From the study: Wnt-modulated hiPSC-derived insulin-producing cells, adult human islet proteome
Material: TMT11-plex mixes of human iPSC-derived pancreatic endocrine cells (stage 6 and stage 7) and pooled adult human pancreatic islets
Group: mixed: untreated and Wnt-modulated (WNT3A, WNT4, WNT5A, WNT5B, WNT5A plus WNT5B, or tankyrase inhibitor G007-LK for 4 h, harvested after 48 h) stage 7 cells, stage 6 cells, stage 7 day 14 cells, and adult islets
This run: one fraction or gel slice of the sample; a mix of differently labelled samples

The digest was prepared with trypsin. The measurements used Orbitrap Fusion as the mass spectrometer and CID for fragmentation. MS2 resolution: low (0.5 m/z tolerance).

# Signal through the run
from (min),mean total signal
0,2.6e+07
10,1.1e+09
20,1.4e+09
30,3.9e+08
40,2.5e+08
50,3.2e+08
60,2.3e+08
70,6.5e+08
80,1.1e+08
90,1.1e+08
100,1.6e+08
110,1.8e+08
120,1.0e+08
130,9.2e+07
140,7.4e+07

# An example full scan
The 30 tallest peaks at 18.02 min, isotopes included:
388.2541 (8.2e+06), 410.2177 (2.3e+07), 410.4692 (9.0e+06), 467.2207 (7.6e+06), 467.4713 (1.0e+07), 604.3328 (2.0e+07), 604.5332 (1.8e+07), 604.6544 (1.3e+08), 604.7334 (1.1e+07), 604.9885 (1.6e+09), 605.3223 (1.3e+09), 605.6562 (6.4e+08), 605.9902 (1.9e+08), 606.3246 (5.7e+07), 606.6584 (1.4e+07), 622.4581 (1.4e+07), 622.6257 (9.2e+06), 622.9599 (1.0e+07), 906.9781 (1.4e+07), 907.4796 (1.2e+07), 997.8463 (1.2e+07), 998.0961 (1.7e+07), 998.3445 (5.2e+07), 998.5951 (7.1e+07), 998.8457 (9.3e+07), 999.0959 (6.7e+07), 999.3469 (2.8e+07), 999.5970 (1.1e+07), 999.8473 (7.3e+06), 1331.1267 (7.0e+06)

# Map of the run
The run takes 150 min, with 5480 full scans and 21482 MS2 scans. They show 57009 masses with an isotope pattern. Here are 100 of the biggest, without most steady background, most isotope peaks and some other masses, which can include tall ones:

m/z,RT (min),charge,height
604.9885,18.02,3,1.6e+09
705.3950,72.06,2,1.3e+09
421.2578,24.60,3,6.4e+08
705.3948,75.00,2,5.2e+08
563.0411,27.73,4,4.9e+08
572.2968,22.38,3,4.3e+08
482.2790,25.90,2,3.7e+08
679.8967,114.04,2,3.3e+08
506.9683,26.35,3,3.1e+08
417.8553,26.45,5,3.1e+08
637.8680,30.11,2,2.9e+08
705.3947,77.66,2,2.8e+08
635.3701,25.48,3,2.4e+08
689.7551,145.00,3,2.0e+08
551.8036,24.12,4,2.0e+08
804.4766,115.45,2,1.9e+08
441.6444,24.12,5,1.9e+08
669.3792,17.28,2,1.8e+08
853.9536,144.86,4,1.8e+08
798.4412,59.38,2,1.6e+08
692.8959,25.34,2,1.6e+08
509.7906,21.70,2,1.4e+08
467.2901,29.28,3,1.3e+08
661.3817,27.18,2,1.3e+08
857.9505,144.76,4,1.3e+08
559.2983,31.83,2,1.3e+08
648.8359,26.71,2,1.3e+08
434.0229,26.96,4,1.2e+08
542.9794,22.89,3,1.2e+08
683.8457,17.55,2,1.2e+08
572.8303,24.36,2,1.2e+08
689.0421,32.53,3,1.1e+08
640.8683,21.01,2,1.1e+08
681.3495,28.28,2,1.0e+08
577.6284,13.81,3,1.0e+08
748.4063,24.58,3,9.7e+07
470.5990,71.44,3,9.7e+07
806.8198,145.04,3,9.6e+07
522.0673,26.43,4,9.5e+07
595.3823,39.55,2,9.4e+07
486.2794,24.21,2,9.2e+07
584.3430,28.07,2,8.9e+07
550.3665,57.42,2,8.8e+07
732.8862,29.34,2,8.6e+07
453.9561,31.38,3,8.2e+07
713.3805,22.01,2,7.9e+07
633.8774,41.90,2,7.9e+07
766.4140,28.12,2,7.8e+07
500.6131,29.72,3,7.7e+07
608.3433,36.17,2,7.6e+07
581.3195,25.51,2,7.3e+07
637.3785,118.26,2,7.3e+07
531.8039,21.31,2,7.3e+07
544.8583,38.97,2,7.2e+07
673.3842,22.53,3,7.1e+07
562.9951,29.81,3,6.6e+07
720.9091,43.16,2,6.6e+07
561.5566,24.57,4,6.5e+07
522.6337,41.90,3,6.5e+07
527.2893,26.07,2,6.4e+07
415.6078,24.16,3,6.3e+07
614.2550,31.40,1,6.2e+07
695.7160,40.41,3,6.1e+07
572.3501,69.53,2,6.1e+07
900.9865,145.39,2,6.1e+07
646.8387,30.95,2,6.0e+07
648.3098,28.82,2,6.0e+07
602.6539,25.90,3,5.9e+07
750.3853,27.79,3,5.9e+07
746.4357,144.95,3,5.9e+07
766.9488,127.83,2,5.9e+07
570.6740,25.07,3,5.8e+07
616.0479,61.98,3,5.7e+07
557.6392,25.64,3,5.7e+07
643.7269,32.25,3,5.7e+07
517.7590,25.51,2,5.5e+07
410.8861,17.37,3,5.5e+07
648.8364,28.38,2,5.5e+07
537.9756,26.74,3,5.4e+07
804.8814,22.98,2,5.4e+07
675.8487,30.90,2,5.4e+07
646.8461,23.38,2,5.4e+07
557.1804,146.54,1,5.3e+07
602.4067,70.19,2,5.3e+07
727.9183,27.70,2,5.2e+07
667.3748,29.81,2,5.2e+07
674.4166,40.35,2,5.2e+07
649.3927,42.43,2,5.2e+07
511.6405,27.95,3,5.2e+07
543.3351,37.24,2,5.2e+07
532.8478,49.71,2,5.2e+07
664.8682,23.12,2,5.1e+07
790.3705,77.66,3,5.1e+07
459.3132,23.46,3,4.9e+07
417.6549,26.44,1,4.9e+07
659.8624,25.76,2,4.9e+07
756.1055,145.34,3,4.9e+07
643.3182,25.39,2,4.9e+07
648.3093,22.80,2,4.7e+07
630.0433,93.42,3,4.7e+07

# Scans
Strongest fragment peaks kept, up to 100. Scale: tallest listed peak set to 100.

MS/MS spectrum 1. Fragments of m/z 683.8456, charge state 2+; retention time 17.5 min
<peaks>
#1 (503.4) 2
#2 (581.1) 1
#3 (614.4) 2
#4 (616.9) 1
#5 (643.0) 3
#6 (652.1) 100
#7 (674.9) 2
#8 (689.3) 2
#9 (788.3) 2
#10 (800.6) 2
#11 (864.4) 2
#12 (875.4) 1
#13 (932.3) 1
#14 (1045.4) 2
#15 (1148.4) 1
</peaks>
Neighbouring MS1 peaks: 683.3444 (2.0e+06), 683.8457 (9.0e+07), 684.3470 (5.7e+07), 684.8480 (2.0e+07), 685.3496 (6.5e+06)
Sequence: [+229.1629]-SGEGEVSGLM[+15.9949]R
ID confidence: strong, 90%
Labelled peaks:
| m/z | ion |
|---|---|
| 503.4 | b3+ |
| 674.9 | precursor-H2O++ |
| 689.3 | b5+ |
| 875.4 | b7+ |

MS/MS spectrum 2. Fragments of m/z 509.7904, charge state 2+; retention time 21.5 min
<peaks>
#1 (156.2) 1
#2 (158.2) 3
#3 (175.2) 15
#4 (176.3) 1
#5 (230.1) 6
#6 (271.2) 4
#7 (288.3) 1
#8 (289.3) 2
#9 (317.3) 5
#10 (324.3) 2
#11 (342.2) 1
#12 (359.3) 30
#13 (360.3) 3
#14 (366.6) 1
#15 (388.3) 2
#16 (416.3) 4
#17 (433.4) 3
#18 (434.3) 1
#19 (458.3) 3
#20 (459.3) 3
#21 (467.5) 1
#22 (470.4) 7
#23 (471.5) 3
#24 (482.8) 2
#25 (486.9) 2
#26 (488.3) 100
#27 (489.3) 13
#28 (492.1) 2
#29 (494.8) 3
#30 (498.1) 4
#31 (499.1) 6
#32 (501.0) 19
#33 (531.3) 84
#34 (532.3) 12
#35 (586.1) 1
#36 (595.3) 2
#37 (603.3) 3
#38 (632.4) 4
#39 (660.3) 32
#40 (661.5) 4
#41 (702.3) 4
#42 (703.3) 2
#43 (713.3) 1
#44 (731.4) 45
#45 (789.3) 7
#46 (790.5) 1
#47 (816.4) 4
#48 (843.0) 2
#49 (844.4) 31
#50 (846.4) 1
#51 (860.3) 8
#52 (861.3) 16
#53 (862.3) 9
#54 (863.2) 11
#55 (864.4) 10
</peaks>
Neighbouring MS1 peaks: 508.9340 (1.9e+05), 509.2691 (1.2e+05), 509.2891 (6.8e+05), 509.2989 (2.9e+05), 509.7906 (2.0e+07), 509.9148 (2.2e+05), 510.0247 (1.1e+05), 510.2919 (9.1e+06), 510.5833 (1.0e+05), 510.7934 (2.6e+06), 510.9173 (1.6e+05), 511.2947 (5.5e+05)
Sequence: [+229.1629]-SVDEALR
ID confidence: very strong, 99%
Labelled peaks:
| m/z | ion |
|---|---|
| 158.2 | y1-NH3+ |
| 175.2 | y1+ |
| 271.2 | y2-NH3+ |
| 317.3 | b1+ |
| 359.3 | y3+ |
| 360.3 | y3+ isotope |
| 416.3 | b2+ |
| 470.4 | y4-H2O+ |
| 471.5 | y4-H2O+ isotope |
| 488.3 | y4+ |
| 489.3 | y4+ isotope |
| 501.0 | precursor-H2O++ |
| 531.3 | b3+ |
| 532.3 | b3+ isotope |
| 603.3 | y5+ |
| 632.4 | a4+ |
| 660.3 | b4+ |
| 702.3 | y6+ |
| 703.3 | y6+ isotope |
| 731.4 | b5+ |
| 844.4 | b6+ |

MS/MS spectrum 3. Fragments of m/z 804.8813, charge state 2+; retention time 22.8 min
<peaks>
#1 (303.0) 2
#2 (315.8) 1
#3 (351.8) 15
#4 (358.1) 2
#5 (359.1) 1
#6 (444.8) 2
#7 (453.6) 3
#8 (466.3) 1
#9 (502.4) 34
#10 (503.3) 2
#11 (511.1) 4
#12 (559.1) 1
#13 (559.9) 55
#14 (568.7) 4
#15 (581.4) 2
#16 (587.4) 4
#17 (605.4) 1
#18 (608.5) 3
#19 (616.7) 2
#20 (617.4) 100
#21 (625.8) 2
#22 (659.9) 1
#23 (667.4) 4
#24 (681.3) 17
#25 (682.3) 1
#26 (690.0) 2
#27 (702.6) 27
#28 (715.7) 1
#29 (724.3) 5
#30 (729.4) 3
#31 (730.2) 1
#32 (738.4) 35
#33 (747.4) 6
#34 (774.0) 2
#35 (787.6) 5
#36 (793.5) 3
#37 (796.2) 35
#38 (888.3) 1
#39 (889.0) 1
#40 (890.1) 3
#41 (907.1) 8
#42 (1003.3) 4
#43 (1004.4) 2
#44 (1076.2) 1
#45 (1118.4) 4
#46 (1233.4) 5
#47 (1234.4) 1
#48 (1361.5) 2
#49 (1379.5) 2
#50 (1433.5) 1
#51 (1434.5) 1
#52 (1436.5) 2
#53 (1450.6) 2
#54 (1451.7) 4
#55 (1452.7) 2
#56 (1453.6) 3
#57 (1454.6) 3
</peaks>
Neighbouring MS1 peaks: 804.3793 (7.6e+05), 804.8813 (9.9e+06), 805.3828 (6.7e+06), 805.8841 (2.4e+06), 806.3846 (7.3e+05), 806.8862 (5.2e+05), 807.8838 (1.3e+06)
Sequence: [+229.1629]-K[+229.1629]DWDDDQND
ID confidence: very strong, 99%
Labelled peaks:
| m/z | ion |
|---|---|
| 351.8 | b2++ or y6-H2O++ |
| 502.4 | b4++ |
| 559.9 | b5++ |
| 587.4 | b1+ |
| 617.4 | b6++ |
| 681.3 | b7++ |
| 702.6 | b2+ |
| 738.4 | b8++ |
| 890.1 | y7-NH3+ |
| 907.1 | y7+ |
| 1003.3 | b4+ |
| 1004.4 | b4+ isotope |
| 1118.4 | b5+ |
| 1233.4 | b6+ |
| 1234.4 | b6+ isotope |
| 1361.5 | b7+ |

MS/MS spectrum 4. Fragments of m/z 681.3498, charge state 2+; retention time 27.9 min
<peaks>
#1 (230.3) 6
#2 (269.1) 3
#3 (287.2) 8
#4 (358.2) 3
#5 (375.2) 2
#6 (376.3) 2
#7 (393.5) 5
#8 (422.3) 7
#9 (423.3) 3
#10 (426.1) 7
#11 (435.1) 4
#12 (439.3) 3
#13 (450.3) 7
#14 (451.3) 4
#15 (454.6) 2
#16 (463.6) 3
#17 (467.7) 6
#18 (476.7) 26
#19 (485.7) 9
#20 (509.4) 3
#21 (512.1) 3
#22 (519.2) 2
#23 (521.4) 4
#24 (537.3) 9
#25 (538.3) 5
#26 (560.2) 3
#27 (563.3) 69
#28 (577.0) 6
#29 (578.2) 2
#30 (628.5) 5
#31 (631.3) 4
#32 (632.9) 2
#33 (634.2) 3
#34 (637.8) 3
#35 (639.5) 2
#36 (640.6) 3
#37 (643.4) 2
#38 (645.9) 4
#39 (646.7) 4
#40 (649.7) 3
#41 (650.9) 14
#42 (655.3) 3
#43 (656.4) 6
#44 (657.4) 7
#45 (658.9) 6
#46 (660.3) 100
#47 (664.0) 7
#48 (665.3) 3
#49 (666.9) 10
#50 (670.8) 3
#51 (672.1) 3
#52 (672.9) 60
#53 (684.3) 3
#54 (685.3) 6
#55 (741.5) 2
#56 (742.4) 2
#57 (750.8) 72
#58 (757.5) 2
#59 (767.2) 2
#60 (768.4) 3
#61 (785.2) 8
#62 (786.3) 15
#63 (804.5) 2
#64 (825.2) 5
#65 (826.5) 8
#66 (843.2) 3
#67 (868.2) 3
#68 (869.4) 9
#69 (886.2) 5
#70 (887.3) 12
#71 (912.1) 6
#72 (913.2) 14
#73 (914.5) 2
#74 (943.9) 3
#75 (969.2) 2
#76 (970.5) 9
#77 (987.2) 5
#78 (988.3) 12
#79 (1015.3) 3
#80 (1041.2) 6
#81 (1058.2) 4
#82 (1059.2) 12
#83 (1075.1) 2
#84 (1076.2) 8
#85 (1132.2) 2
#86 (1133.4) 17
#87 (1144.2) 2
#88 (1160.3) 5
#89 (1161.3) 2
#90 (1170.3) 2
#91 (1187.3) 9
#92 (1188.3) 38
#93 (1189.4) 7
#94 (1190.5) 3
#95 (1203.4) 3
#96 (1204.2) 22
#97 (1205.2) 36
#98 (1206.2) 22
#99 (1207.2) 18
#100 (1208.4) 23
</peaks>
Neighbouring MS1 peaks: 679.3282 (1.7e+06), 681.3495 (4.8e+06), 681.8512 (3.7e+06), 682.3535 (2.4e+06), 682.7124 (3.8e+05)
Sequence: [+229.1629]-GYSFTTTAER
ID confidence: very strong, 99%
Labelled peaks:
| m/z | ion |
|---|---|
| 287.2 | b1+ |
| 358.2 | y3-NH3+ |
| 375.2 | y3+ |
| 422.3 | a2+ |
| 450.3 | b2+ |
| 509.4 | a3+ |
| 519.2 | b3-H2O+ |
| 537.3 | b3+ |
| 656.4 | a4+ |
| 684.3 | b4+ |
| 785.2 | b5+ |

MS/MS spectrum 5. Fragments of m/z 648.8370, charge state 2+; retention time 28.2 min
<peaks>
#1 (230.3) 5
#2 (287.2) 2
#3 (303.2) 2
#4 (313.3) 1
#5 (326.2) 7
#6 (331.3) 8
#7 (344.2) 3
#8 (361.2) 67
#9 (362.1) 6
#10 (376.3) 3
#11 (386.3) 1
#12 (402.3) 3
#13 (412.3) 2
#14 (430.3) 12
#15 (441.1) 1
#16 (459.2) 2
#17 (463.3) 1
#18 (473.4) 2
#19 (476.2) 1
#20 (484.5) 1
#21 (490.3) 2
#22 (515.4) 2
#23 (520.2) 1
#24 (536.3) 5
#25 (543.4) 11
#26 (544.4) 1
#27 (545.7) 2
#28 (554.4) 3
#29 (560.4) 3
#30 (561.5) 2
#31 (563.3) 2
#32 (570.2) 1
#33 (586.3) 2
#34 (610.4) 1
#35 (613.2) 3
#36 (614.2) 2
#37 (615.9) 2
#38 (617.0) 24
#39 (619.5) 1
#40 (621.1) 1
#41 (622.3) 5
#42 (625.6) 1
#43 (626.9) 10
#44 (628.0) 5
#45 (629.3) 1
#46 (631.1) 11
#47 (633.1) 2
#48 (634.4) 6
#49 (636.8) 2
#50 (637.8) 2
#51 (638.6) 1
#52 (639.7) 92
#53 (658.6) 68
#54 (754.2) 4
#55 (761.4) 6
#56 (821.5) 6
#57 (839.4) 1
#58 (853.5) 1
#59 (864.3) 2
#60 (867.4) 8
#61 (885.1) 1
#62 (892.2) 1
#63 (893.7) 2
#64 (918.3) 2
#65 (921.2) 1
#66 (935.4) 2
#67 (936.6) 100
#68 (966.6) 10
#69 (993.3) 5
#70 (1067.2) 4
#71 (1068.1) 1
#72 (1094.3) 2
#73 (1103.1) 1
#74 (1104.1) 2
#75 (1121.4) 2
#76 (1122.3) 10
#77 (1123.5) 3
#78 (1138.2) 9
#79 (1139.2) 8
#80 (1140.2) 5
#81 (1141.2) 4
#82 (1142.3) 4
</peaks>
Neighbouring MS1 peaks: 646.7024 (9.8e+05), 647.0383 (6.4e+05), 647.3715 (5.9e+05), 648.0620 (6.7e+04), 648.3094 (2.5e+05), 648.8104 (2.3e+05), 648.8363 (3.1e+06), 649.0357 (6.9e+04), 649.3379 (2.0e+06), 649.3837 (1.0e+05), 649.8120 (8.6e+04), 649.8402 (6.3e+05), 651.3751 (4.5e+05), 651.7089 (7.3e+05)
Sequence: [+229.1629]-TVIDYN[+0.9840]GER
ID confidence: very strong, 99%
Labelled peaks:
| m/z | ion |
|---|---|
| 287.2 | y2-NH3+ |
| 303.2 | a1+ |
| 331.3 | b1+ |
| 344.2 | y3-NH3+ |
| 361.2 | y3+ |
| 362.1 | y3+ isotope |
| 402.3 | a2+ |
| 430.3 | b2+ |
| 459.2 | y4-NH3+ |
| 515.4 | a3+ |
| 543.4 | b3+ |
| 544.4 | b3+ isotope |
| 622.3 | y5-NH3+ |
| 639.7 | precursor-H2O++ |
| 658.6 | b4+ |
| 754.2 | y6+ |
| 821.5 | b5+ |
| 867.4 | y7+ |
| 936.6 | b6+ |
| 966.6 | y8+ |

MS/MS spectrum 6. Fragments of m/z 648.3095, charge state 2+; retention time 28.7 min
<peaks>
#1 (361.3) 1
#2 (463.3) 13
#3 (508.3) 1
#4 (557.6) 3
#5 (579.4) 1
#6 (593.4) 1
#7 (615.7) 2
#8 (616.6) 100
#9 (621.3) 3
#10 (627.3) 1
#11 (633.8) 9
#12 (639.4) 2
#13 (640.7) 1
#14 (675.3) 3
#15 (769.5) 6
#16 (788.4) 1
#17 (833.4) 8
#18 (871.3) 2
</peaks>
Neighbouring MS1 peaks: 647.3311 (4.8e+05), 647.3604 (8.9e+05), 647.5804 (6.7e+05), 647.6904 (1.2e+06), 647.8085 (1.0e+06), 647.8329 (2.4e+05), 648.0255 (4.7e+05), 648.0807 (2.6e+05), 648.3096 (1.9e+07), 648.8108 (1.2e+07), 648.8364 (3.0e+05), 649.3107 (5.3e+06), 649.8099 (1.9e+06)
Sequence: [+229.1629]-MM[+15.9949]IPDC[+57.0215]QR
ID confidence: strong, 85%
Close rivals: [+229.1629]-M[+15.9949]MIPDC[+57.0215]QR [very weak, 15%]
Positional isomers that this scan does not fully resolve.
Labelled peaks under the best match:
| m/z | ion |
|---|---|
| 361.3 | b1+ |
| 463.3 | y3+ |
| 508.3 | b2+ |
| 621.3 | b3+ |
| 675.3 | y5+ |
| 833.4 | b5+ |

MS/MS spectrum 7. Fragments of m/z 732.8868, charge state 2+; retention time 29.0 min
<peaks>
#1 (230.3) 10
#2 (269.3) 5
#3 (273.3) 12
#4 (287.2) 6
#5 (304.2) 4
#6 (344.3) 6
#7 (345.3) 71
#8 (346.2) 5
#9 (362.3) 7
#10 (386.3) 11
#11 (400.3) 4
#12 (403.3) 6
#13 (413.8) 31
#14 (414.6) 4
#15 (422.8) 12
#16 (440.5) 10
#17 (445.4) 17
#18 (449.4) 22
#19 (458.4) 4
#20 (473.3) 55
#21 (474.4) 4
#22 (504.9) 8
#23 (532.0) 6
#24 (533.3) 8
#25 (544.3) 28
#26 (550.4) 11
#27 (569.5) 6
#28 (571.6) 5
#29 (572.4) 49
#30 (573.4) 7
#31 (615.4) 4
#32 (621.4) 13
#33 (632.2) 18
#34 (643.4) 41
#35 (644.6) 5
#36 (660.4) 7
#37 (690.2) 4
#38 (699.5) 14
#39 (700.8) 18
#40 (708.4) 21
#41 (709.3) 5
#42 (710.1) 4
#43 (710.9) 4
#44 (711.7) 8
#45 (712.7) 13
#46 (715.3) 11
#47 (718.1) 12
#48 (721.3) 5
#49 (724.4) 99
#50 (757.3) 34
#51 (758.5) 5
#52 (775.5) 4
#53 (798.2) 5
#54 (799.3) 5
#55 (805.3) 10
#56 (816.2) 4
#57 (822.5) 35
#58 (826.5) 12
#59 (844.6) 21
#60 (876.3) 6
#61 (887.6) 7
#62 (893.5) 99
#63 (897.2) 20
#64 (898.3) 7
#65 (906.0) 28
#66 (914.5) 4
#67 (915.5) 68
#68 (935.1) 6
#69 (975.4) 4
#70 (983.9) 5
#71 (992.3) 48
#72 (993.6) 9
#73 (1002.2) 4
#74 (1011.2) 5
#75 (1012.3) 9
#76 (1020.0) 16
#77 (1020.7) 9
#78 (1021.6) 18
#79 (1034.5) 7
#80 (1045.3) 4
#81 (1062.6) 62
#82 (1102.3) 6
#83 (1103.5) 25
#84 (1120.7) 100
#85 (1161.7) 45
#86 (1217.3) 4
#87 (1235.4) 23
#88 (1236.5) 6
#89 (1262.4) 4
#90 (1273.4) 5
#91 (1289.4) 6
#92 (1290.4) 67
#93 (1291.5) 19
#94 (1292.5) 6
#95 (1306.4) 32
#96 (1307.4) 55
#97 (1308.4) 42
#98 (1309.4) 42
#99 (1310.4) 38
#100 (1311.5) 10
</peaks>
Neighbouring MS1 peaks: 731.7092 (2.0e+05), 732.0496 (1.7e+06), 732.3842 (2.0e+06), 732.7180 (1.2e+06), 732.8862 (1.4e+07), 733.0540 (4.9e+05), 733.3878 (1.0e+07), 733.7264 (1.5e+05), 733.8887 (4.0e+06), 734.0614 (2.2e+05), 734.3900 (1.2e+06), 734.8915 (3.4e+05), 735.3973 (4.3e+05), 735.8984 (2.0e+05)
Sequence: [+229.1629]-DQVANSAFVER
ID confidence: very strong, 99%
Labelled peaks:
| m/z | ion |
|---|---|
| 287.2 | y2-NH3+ |
| 304.2 | y2+ |
| 345.3 | b1+ |
| 386.3 | y3-NH3+ |
| 403.3 | y3+ |
| 445.4 | a2+ |
| 473.3 | b2+ |
| 474.4 | b2+ isotope |
| 533.3 | y4-NH3+ |
| 544.3 | a3+ |
| 550.4 | y4+ |
| 572.4 | b3+ |
| 573.4 | b3+ isotope |
| 615.4 | a4+ |
| 621.4 | y5+ |
| 643.4 | b4+ |
| 644.6 | b4+ isotope |
| 708.4 | y6+ |
| 709.3 | y6+ isotope |
| 757.3 | b5+ |
| 758.5 | b5+ isotope |
| 822.5 | y7+ |
| 826.5 | b6-H2O+ |
| 844.6 | b6+ |
| 893.5 | y8+ |
| 915.5 | b7+ |
| 1062.6 | b8+ |
| 1120.7 | y10+ |
| 1161.7 | b9+ |

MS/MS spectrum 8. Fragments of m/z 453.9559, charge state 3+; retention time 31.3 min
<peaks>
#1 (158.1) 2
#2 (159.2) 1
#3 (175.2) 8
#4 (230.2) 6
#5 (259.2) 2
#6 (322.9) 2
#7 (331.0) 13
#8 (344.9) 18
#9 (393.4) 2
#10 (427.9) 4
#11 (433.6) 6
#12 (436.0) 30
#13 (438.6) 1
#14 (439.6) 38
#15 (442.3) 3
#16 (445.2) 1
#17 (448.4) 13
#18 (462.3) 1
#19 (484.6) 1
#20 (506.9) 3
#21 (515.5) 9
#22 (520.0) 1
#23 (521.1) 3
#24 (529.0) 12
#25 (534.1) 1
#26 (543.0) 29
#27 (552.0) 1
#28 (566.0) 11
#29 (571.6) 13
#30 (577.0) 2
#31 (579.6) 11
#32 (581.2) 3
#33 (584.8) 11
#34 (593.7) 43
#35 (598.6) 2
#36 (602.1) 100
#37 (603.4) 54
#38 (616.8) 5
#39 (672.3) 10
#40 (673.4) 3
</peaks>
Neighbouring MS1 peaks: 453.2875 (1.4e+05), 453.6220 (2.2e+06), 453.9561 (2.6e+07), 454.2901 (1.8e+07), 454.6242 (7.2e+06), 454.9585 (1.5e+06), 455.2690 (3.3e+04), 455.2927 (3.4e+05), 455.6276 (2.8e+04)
Sequence: [+229.1629]-TK[+229.1629]PIWTR
ID confidence: very strong, 99%
Labelled peaks:
| m/z | ion |
|---|---|
| 175.2 | y1+ |
| 331.0 | b1+ |
| 344.9 | b2++ |
| 515.5 | y6++ |
| 543.0 | b5++ |
| 584.8 | b6-NH3++ or b6-H2O++ |
| 593.7 | b6++ |
| 672.3 | y5+ |
| 673.4 | y5+ isotope |

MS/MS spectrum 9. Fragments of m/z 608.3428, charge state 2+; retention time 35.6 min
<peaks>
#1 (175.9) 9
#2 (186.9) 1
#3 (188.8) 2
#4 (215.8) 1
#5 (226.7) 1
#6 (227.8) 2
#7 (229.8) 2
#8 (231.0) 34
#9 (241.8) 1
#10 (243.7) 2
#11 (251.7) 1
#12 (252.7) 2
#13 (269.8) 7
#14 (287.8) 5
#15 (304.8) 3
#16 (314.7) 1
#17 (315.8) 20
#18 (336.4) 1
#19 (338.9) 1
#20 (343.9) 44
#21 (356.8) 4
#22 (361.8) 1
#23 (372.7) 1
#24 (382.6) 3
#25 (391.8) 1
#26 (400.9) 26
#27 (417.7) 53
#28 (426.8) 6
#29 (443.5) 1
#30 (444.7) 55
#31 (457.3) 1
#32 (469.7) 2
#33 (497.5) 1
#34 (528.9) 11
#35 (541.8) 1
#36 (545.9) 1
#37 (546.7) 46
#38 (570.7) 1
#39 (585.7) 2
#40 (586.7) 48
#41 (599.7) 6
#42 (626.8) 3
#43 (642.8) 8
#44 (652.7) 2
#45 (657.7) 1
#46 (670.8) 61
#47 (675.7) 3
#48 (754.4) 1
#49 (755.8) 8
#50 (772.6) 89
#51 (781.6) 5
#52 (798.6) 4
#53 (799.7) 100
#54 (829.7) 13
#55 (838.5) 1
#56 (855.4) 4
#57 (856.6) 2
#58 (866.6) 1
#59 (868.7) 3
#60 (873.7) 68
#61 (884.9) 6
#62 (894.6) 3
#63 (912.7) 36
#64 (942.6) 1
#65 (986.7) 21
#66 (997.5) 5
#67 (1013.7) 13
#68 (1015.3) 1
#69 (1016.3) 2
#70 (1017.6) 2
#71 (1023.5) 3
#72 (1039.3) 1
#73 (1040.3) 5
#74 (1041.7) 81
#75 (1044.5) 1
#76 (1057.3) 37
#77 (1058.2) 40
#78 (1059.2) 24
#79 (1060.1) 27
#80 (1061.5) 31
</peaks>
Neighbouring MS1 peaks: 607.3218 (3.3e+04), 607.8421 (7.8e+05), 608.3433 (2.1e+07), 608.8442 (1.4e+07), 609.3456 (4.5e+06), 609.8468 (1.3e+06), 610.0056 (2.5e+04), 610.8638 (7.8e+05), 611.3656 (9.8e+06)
Sequence: [+229.1629]-LTPEEIER
ID confidence: strong, 90%
Close rivals: [+229.1629]-LTPEELER [very weak, 10%]
The I/L forms fit the peaks equally well.
Labelled peaks under the best match:
| m/z | ion |
|---|---|
| 417.7 | y3+ |
| 444.7 | b2+ |
| 546.7 | y4+ |
| 599.7 | precursor-H2O++ |
| 642.8 | a4+ |
| 652.7 | b4-H2O+ |
| 670.8 | b4+ |
| 675.7 | y5+ |
| 772.6 | y6+ |
| 781.6 | b5-H2O+ |
| 799.7 | b5+ |
| 873.7 | y7+ |
| 884.9 | a6+ |
| 912.7 | b6+ |
| 1013.7 | a7+ |
| 1041.7 | b7+ |

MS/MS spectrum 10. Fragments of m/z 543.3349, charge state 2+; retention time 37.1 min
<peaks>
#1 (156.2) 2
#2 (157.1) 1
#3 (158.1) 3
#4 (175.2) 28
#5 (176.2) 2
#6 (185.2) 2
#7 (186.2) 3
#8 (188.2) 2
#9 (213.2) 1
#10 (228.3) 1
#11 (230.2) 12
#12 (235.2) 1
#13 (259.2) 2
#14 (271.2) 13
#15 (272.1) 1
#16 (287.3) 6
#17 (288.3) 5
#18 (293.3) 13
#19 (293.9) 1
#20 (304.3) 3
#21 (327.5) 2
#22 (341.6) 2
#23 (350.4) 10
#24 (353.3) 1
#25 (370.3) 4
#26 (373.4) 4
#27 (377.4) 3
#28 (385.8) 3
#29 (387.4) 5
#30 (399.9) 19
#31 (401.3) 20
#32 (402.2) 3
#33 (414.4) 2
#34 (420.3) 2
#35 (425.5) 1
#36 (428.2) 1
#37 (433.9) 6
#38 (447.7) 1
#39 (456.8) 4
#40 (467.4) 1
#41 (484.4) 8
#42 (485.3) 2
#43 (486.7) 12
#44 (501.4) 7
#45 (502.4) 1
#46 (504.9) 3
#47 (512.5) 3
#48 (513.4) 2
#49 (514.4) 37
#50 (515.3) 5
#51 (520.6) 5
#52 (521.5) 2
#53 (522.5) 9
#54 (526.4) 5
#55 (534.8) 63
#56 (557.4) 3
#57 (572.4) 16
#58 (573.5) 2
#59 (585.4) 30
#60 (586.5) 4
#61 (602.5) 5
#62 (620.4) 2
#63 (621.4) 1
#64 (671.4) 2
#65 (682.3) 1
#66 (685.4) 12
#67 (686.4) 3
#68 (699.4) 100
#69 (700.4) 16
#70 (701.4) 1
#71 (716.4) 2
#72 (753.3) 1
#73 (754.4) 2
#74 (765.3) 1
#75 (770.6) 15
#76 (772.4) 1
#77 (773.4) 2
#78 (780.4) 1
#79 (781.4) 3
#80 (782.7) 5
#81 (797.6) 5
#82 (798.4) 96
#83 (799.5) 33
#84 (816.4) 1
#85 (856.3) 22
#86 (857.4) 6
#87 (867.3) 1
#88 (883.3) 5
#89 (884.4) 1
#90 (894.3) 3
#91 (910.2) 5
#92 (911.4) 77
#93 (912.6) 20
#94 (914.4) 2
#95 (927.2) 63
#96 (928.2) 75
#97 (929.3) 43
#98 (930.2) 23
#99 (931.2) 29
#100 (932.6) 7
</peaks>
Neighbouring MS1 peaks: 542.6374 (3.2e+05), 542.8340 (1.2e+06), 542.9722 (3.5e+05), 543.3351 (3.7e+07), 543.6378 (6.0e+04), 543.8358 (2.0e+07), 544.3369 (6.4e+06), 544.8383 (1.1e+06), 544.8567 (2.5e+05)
Sequence: [+229.1629]-GNLANVIR
ID confidence: very strong, 99%
Labelled peaks:
| m/z | ion |
|---|---|
| 158.1 | y1-NH3+ |
| 175.2 | y1+ |
| 259.2 | a1+ |
| 271.2 | y2-NH3+ |
| 287.3 | b1+ |
| 370.3 | y3-NH3+ |
| 373.4 | a2+ |
| 387.4 | y3+ |
| 401.3 | b2+ |
| 402.2 | b2+ isotope |
| 484.4 | y4-NH3+ |
| 485.3 | y4-NH3+ isotope |
| 501.4 | y4+ |
| 502.4 | y4+ isotope |
| 514.4 | b3+ |
| 515.3 | b3+ isotope |
| 534.8 | precursor-H2O++ |
| 557.4 | a4+ |
| 572.4 | y5+ |
| 573.5 | y5+ isotope |
| 585.4 | b4+ |
| 586.5 | b4+ isotope |
| 671.4 | a5+ |
| 685.4 | y6+ |
| 686.4 | y6+ isotope |
| 699.4 | b5+ |
| 700.4 | b5+ isotope |
| 770.6 | a6+ |
| 798.4 | b6+ |
| 799.5 | y7+ |
| 911.4 | b7+ |

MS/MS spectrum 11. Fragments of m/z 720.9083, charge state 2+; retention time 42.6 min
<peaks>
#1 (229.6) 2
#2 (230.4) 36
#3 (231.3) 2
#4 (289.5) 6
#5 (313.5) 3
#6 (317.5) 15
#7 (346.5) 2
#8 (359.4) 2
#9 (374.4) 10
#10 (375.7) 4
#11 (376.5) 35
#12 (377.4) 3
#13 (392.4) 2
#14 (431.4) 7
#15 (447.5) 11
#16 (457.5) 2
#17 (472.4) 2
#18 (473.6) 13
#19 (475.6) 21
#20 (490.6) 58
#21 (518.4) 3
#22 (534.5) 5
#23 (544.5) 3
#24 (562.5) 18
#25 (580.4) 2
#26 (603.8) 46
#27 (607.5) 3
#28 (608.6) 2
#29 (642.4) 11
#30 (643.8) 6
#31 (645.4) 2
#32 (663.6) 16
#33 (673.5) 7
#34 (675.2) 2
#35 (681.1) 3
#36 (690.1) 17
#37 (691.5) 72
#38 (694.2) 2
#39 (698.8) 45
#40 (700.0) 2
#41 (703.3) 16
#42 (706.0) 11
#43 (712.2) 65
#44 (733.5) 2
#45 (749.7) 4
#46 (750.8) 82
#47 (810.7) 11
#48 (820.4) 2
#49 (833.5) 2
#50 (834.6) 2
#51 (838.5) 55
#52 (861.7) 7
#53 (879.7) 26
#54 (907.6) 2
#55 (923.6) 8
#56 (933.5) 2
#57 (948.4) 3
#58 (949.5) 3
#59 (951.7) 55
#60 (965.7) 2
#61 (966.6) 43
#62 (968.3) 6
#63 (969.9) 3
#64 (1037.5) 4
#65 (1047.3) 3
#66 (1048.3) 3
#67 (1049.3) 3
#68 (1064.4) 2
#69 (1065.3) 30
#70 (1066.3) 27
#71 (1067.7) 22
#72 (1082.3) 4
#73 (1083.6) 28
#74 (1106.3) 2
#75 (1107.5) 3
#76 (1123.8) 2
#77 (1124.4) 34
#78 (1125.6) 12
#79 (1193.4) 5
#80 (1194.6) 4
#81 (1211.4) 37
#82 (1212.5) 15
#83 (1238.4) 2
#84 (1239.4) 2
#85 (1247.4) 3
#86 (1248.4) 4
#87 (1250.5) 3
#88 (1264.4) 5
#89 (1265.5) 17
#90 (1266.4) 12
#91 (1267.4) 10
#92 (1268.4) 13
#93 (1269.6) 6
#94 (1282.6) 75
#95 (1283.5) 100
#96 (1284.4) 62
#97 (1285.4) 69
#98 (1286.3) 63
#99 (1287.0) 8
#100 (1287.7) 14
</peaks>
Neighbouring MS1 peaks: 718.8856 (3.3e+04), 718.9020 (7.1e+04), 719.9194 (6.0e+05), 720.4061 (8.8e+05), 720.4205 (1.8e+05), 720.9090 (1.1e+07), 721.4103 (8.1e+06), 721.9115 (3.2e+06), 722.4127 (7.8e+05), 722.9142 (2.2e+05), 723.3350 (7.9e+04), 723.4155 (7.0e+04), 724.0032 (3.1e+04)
Sequence: [+229.1629]-SGTSEFLNK[+229.1629]
ID confidence: very strong, 99%
Labelled peaks:
| m/z | ion |
|---|---|
| 289.5 | a1+ |
| 317.5 | b1+ |
| 346.5 | a2+ |
| 374.4 | b2+ |
| 376.5 | y1+ |
| 377.4 | y1+ isotope |
| 447.5 | a3+ |
| 457.5 | b3-H2O+ |
| 473.6 | y2-NH3+ |
| 475.6 | b3+ |
| 490.6 | y2+ |
| 544.5 | b4-H2O+ |
| 562.5 | b4+ |
| 603.8 | y3+ |
| 663.6 | a5+ |
| 673.5 | b5-H2O+ |
| 691.5 | b5+ |
| 712.2 | precursor-H2O++ |
| 750.8 | y4+ |
| 838.5 | b6+ |
| 861.7 | y5-H2O+ |
| 879.7 | y5+ |
| 951.7 | b7+ |
| 966.6 | y6+ |
| 1067.7 | y7+ |

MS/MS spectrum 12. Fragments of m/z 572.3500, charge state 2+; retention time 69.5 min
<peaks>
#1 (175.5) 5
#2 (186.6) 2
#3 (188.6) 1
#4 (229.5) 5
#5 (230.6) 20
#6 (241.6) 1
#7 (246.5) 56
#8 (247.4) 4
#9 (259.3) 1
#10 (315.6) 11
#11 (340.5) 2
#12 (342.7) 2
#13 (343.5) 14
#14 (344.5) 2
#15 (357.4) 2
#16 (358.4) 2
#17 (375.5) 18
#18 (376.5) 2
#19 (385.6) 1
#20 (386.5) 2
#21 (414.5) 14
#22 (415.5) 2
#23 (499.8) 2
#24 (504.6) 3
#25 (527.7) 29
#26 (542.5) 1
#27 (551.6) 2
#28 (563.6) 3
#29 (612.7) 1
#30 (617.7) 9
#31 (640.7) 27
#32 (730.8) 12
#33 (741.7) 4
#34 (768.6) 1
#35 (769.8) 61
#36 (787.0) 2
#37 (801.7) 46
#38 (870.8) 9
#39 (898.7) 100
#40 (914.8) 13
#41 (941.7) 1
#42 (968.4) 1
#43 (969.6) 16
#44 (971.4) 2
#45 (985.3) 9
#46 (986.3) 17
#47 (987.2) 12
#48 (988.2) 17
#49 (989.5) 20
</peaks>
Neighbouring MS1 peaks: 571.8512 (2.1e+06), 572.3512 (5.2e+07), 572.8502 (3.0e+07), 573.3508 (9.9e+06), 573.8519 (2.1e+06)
Sequence: [+229.1629]-IALLEEAR
ID confidence: moderate, 65%
Close rivals: [+229.1629]-LALLEEAR [very weak, 30%]
The I/L forms fit the peaks equally well.
Labelled peaks under the best match:
| m/z | ion |
|---|---|
| 175.5 | y1+ |
| 229.5 | y2-NH3+ |
| 246.5 | y2+ |
| 315.6 | a1+ |
| 343.5 | b1+ |
| 358.4 | y3-NH3+ |
| 375.5 | y3+ |
| 376.5 | y3+ isotope |
| 414.5 | b2+ |
| 415.5 | b2+ isotope |
| 499.8 | a3+ |
| 504.6 | y4+ |
| 527.7 | b3+ |
| 563.6 | precursor-H2O++ |
| 617.7 | y5+ |
| 640.7 | b4+ |
| 730.8 | y6+ |
| 741.7 | a5+ |
| 769.8 | b5+ |
| 801.7 | y7+ |
| 870.8 | a6+ |
| 898.7 | b6+ |

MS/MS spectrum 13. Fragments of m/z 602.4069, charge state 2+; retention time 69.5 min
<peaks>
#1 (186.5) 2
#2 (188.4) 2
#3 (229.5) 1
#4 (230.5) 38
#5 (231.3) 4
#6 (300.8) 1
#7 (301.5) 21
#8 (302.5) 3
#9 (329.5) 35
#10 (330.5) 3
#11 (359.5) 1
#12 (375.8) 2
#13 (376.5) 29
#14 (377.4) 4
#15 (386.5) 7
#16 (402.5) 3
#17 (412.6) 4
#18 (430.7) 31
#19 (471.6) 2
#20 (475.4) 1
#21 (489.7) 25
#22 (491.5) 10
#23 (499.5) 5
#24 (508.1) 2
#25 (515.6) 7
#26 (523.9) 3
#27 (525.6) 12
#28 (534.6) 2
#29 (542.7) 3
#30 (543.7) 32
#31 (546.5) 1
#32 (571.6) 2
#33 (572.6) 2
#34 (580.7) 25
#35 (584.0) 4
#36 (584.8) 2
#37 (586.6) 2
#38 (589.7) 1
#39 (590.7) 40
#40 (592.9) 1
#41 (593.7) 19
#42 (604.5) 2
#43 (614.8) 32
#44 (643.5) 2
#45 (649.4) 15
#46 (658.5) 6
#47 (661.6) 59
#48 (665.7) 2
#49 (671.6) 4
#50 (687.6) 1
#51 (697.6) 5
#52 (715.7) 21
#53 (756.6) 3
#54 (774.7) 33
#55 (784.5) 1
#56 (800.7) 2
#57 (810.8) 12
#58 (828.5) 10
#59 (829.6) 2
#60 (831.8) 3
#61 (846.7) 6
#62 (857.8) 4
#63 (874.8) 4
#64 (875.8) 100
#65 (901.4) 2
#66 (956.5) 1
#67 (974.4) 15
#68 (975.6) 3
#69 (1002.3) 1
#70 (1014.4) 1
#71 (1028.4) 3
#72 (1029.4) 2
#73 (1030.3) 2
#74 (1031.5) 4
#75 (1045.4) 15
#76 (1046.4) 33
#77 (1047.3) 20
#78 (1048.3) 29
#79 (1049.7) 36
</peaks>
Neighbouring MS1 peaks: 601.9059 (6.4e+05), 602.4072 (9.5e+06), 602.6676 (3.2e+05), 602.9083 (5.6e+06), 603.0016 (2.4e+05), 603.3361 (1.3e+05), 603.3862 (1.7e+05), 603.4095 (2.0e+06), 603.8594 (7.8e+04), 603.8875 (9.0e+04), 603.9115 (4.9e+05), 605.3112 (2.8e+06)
Sequence: [+229.1629]-VTLATLK[+229.1629]
ID confidence: very strong, 99%
Labelled peaks:
| m/z | ion |
|---|---|
| 301.5 | a1+ |
| 329.5 | b1+ |
| 376.5 | y1+ |
| 377.4 | y1+ isotope |
| 402.5 | a2+ |
| 412.6 | b2-H2O+ |
| 430.7 | b2+ |
| 489.7 | y2+ |
| 515.6 | a3+ |
| 525.6 | b3-H2O+ |
| 543.7 | b3+ |
| 586.6 | a4+ |
| 590.7 | y3+ |
| 593.7 | precursor-H2O++ |
| 614.8 | b4+ |
| 661.6 | y4+ |
| 697.6 | b5-H2O+ |
| 715.7 | b5+ |
| 756.6 | y5-H2O+ |
| 774.7 | y5+ |
| 810.8 | b6-H2O+ |
| 857.8 | y6-H2O+ |
| 875.8 | y6+ |

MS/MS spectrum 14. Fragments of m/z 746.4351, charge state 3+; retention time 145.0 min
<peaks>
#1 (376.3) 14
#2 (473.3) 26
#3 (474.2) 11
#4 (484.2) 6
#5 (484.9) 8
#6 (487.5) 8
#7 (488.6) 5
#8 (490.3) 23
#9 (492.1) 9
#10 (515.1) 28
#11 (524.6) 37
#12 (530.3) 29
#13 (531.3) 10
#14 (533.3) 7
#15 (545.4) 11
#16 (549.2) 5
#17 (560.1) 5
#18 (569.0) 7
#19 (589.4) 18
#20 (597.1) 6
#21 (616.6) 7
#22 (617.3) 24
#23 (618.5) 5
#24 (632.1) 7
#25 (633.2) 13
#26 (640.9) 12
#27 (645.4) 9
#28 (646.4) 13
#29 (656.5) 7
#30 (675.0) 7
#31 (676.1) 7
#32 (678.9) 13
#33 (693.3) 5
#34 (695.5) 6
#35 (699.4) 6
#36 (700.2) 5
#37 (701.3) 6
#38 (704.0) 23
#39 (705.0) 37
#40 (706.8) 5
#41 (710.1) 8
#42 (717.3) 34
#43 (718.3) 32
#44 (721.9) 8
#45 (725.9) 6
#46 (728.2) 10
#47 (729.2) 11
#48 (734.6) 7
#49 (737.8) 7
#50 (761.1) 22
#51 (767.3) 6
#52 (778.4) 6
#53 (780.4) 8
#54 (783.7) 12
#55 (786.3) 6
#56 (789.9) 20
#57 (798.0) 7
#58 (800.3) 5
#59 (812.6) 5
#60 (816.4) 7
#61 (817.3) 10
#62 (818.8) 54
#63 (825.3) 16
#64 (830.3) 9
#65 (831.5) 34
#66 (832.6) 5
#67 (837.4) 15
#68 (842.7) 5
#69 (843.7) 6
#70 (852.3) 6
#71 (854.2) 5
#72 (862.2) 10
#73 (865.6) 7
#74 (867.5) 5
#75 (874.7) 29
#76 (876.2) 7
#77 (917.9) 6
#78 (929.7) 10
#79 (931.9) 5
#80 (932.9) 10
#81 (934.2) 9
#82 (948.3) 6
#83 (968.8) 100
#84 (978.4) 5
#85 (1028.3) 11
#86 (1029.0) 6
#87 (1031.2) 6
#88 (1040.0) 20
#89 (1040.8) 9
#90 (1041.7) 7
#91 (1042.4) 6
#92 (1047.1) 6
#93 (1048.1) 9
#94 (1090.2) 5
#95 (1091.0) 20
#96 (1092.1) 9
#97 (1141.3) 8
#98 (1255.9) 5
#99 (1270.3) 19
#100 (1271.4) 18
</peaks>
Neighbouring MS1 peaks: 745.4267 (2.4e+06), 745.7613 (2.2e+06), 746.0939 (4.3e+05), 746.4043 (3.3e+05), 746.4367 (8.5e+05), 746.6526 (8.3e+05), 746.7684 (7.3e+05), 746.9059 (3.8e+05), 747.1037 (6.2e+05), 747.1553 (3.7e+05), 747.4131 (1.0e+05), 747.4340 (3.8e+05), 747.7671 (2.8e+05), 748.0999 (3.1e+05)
Sequence: [+229.1629]-GLDVDSLVIEHIQVNK[+229.1629]
ID confidence: very strong, 99%
Labelled peaks:
| m/z | ion |
|---|---|
| 376.3 | y1+ |
| 490.3 | y2+ |
| 515.1 | b3+ or b8++ |
| 589.4 | y3+ |
| 717.3 | y4+ |
| 729.2 | b5+ |
| 761.1 | b12++ |
| 816.4 | b6+ |
| 825.3 | b13++ |
| 830.3 | y5+ |
| 862.2 | y13++ |
| 874.7 | b14++ |
| 1028.3 | b8+ |

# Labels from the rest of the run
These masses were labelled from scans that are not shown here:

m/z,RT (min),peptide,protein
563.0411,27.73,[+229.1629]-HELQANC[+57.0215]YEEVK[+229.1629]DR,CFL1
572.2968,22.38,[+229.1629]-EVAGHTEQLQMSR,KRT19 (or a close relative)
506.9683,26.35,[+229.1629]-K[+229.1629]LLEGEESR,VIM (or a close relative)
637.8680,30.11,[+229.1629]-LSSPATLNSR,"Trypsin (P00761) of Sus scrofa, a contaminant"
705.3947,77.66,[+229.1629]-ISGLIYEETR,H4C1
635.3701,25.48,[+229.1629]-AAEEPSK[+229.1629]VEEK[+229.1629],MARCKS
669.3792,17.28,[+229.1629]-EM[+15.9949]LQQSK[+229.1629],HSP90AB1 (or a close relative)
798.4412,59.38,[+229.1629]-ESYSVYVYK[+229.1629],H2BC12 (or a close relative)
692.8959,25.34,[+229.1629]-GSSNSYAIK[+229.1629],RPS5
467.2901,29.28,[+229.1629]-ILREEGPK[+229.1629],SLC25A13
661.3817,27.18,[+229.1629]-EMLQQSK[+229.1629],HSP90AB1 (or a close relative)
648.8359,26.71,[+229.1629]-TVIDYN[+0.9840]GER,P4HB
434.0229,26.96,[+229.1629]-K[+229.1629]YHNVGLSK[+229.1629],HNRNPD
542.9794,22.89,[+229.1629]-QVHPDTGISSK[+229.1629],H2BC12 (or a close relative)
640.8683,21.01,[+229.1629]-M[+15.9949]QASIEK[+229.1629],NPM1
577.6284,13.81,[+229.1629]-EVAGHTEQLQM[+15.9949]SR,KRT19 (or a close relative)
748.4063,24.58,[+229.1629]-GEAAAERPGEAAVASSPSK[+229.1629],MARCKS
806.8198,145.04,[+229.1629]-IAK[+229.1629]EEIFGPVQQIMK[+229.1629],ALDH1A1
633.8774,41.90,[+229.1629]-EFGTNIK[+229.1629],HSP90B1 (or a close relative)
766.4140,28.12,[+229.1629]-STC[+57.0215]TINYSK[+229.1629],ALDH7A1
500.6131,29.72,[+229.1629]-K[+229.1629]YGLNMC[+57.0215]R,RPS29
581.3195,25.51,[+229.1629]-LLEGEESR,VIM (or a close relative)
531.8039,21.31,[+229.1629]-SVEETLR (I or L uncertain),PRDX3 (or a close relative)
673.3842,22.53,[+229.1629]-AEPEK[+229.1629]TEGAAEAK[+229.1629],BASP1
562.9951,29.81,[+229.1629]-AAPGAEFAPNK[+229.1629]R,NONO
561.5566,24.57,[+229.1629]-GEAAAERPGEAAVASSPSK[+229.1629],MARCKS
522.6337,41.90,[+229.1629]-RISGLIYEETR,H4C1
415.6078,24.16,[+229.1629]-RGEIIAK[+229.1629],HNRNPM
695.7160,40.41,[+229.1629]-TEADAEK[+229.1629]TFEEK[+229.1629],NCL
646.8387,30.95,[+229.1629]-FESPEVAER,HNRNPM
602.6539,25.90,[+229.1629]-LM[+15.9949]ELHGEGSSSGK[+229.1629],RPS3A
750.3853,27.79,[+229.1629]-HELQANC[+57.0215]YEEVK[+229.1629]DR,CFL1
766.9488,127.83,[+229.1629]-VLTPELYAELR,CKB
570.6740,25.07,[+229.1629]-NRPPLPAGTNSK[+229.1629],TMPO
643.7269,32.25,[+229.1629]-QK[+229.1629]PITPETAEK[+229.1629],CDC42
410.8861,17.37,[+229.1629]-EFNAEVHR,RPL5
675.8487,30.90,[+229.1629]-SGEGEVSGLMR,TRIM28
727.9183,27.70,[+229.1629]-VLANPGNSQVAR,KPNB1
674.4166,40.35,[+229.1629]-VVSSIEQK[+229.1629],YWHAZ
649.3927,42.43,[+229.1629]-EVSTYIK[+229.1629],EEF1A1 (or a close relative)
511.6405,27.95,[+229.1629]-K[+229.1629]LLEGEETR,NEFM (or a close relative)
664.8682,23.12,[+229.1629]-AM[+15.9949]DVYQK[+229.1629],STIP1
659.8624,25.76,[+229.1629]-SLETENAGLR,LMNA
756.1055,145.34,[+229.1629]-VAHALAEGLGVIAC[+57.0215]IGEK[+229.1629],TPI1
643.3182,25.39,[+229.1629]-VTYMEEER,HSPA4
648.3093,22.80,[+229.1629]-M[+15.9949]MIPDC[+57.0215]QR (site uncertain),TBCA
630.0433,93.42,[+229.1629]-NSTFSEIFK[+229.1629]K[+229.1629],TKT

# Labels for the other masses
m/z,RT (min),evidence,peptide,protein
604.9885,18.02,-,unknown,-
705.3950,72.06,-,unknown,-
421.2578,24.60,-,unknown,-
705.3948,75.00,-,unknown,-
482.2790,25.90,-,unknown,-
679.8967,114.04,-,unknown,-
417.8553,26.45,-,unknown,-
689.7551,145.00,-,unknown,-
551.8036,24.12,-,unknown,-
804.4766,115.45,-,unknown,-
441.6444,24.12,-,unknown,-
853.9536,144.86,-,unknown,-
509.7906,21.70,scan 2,[+229.1629]-SVDEALR,PRDX2 (or a close relative)
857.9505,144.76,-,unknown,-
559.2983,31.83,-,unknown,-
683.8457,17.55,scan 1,[+229.1629]-SGEGEVSGLM[+15.9949]R,TRIM28
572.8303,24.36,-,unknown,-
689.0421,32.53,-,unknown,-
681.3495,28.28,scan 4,[+229.1629]-GYSFTTTAER,ACTB (or a close relative)
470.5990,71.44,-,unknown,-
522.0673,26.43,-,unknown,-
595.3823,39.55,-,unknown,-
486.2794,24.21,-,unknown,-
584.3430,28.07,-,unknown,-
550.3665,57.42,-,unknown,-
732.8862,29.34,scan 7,[+229.1629]-DQVANSAFVER,HSP90AA1
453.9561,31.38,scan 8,[+229.1629]-TK[+229.1629]PIWTR,HSP90AB1 (or a close relative)
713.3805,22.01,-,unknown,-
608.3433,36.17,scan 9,[+229.1629]-LTPEEIER,HSPA5 (or a close relative)
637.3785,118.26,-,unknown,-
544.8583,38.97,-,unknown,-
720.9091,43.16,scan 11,[+229.1629]-SGTSEFLNK[+229.1629],HSP90B1
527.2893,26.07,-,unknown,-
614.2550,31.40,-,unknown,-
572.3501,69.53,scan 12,[+229.1629]-IALLEEAR (I or L uncertain),EZR (or a close relative)
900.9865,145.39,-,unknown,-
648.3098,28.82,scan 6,[+229.1629]-MM[+15.9949]IPDC[+57.0215]QR (site uncertain),TBCA
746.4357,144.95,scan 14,[+229.1629]-GLDVDSLVIEHIQVNK[+229.1629],RPL17
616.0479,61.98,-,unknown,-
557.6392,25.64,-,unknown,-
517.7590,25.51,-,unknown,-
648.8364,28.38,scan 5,[+229.1629]-TVIDYN[+0.9840]GER,P4HB
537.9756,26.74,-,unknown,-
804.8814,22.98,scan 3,[+229.1629]-K[+229.1629]DWDDDQND,CCT8
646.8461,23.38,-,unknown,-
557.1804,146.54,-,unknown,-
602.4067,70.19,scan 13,[+229.1629]-VTLATLK[+229.1629],NPM1
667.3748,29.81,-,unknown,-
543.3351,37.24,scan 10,[+229.1629]-GNLANVIR,SLC25A4 (or a close relative)
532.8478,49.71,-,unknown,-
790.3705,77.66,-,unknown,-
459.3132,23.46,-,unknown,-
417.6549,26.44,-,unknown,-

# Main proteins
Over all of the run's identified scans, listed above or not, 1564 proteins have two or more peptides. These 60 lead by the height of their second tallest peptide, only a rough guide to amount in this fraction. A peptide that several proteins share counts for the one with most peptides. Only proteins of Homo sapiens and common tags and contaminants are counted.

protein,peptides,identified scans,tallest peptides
"Actin, cytoplasmic 1 (ACTB, P60709)",14,25,2.4e+08 2.1e+08 1.0e+08
"Histone H2B type 1-K (H2BC12, O60814) (or a close relative)",8,15,1.6e+08 1.2e+08 1.7e+07
"Heat shock protein HSP 90-beta (HSP90AB1, P08238) (or a close relative)",12,18,1.8e+08 8.2e+07 9.6e+05
"Vimentin (VIM, P08670)",15,17,3.1e+08 7.3e+07 3.2e+06
"Endoplasmin (HSP90B1, P14625)",11,11,7.9e+07 6.6e+07 1.2e+07
"Histone H4 (H4C1, P62805)",4,18,8.6e+08 6.5e+07 7.9e+05
"Myristoylated alanine-rich C-kinase substrate (MARCKS, P29966)",2,2,2.4e+08 6.5e+07
"Heterogeneous nuclear ribonucleoprotein M (HNRNPM, P52272)",11,24,6.4e+07 6.3e+07 6.0e+07
"Tubulin-specific chaperone A (TBCA, O75347)",2,4,6.2e+07 6.0e+07
"Nucleophosmin (NPM1, P06748)",3,6,1.1e+08 5.3e+07 2.7e+06
"Protein disulfide-isomerase (P4HB, P07237)",9,11,1.3e+08 4.5e+07 7.9e+06
"Triosephosphate isomerase (TPI1, P60174)",9,24,4.9e+07 4.4e+07 9.5e+06
"14-3-3 protein zeta/delta (YWHAZ, P63104)",6,6,5.2e+07 4.3e+07 3.3e+07
"Keratin, type II cytoskeletal 8 (KRT8, P05787)",16,22,5.0e+08 3.9e+07 1.1e+07
"14-3-3 protein gamma (YWHAG, P61981)",6,7,3.9e+07 3.4e+07 4.1e+05
"Creatine kinase B-type (CKB, P12277)",8,10,5.9e+07 3.1e+07 6.5e+06
"Large ribosomal subunit protein eL18 (RPL18, Q07020)",2,2,4.4e+07 2.9e+07
"Acetyl-CoA acetyltransferase, mitochondrial (ACAT1, P24752)",6,11,2.9e+07 2.7e+07 1.3e+06
"Pyruvate kinase PKM (PKM, P14618)",9,15,2.6e+07 2.6e+07 2.3e+07
"Brain acid soluble protein 1 (BASP1, P80723)",8,8,7.1e+07 2.4e+07 1.2e+07
"ATP synthase F(1) complex subunit alpha, mitochondrial (ATP5F1A, P25705)",6,7,2.9e+07 2.3e+07 1.5e+06
"Small ribosomal subunit protein uS14 (RPS29, P62273)",2,2,7.7e+07 2.3e+07
"Heat shock cognate 71 kDa protein (HSPA8, P11142)",8,12,2.2e+07 2.1e+07 4.8e+06
"Elongation factor 1-alpha 1 (EEF1A1, P68104) (or a close relative)",6,8,5.2e+07 2.1e+07 1.7e+07
"Keratin, type I cytoskeletal 19 (KRT19, P08727)",12,20,4.3e+08 2.0e+07 1.7e+07
"Eukaryotic translation initiation factor 3 subunit A (EIF3A, Q14152)",7,12,2.3e+07 2.0e+07 4.1e+06
"Heterogeneous nuclear ribonucleoprotein D0 (HNRNPD, Q14103)",5,7,1.2e+08 2.0e+07 7.4e+06
"Adenosylhomocysteinase (AHCY, P23526)",7,15,1.8e+07 1.8e+07 6.9e+06
"Transketolase (TKT, P29401)",8,10,4.7e+07 1.8e+07 1.5e+07
"Albumin (ALB, P02768)",18,32,7.9e+07 1.7e+07 1.2e+07
"Hydroxyacyl-coenzyme A dehydrogenase, mitochondrial (HADH, Q16836)",5,6,2.1e+07 1.7e+07 8.4e+06
"Cullin-associated NEDD8-dissociated protein 1 (CAND1, Q86VP6)",3,3,4.6e+07 1.7e+07 2.8e+06
"Albumin (ALB, P02769, Bos taurus), a common contaminant",20,31,7.8e+07 1.6e+07 6.5e+06
"Testin (TES, Q9UGI8)",7,9,2.0e+07 1.5e+07 2.0e+06
"Non-POU domain-containing octamer-binding protein (NONO, Q15233)",6,7,6.6e+07 1.5e+07 2.4e+06
"T-complex protein 1 subunit gamma (CCT3, P49368)",7,8,2.2e+07 1.3e+07 9.4e+06
"Small ribosomal subunit protein eS12 (RPS12, P25398)",5,5,1.6e+07 1.3e+07 1.5e+05
"Cofilin-1 (CFL1, P23528)",6,11,5.9e+07 1.2e+07 1.8e+06
"ATP synthase F(1) complex subunit beta, mitochondrial (ATP5F1B, P06576)",4,7,1.7e+07 1.2e+07 4.3e+05
"Dolichyl-diphosphooligosaccharide--protein glycosyltransferase subunit 1 (RPN1, P04843)",4,6,3.2e+07 1.2e+07 3.8e+06
"Lamina-associated polypeptide 2, isoform alpha (TMPO, P42166)",2,2,5.8e+07 1.2e+07
"Heat shock 70 kDa protein 1A (HSPA1A, P0DMV8)",8,9,1.4e+07 1.1e+07 9.2e+06
"Protein NipSnap homolog 1 (NIPSNAP1, Q9BPW8)",7,9,1.3e+07 1.1e+07 5.8e+06
"Nucleolin (NCL, P19338)",4,7,6.1e+07 1.1e+07 1.4e+05
"ATP-dependent RNA helicase A (DHX9, Q08211)",6,6,2.1e+07 1.1e+07 1.2e+06
"Peroxiredoxin-2 (PRDX2, P32119)",4,6,1.4e+08 1.1e+07 8.5e+05
"Filamin-A (FLNA, P21333)",16,23,1.3e+07 1.0e+07 5.0e+06
"Ubiquitin-ribosomal protein eS31 fusion protein (RPS27A, P62979)",6,14,7.3e+07 1.0e+07 8.3e+06
"Lysine--tRNA ligase (KARS1, Q15046)",5,5,2.6e+07 1.0e+07 8.2e+05
"Occludin (OCLN, Q16625)",2,2,1.6e+07 1.0e+07
"Serotransferrin (TF, P02787)",6,6,2.1e+07 9.8e+06 8.3e+05
"UDP-glucose 6-dehydrogenase (UGDH, O60701)",4,6,1.1e+07 9.5e+06 3.3e+06
"Phosphoenolpyruvate carboxykinase [GTP], mitochondrial (PCK2, Q16822)",5,6,2.4e+07 9.3e+06 8.6e+04
"Neutral alpha-glucosidase AB (GANAB, Q14697)",7,10,2.9e+07 9.2e+06 8.3e+06
"3-hydroxyacyl-CoA dehydrogenase type-2 (HSD17B10, Q99714)",2,2,1.2e+07 9.2e+06
"Stress-induced-phosphoprotein 1 (STIP1, P31948)",8,11,5.1e+07 9.1e+06 2.0e+06
"Elongation factor 2 (EEF2, P13639)",8,9,1.0e+07 8.9e+06 5.5e+06
"Carboxypeptidase B (CPB1, P15086)",10,11,1.7e+07 8.7e+06 4.8e+06
"Plastin-3 (PLS3, P13797)",6,9,1.0e+07 8.7e+06 2.6e+06
"Very-long-chain enoyl-CoA reductase (TECR, Q9NZ01)",2,2,2.0e+07 8.6e+06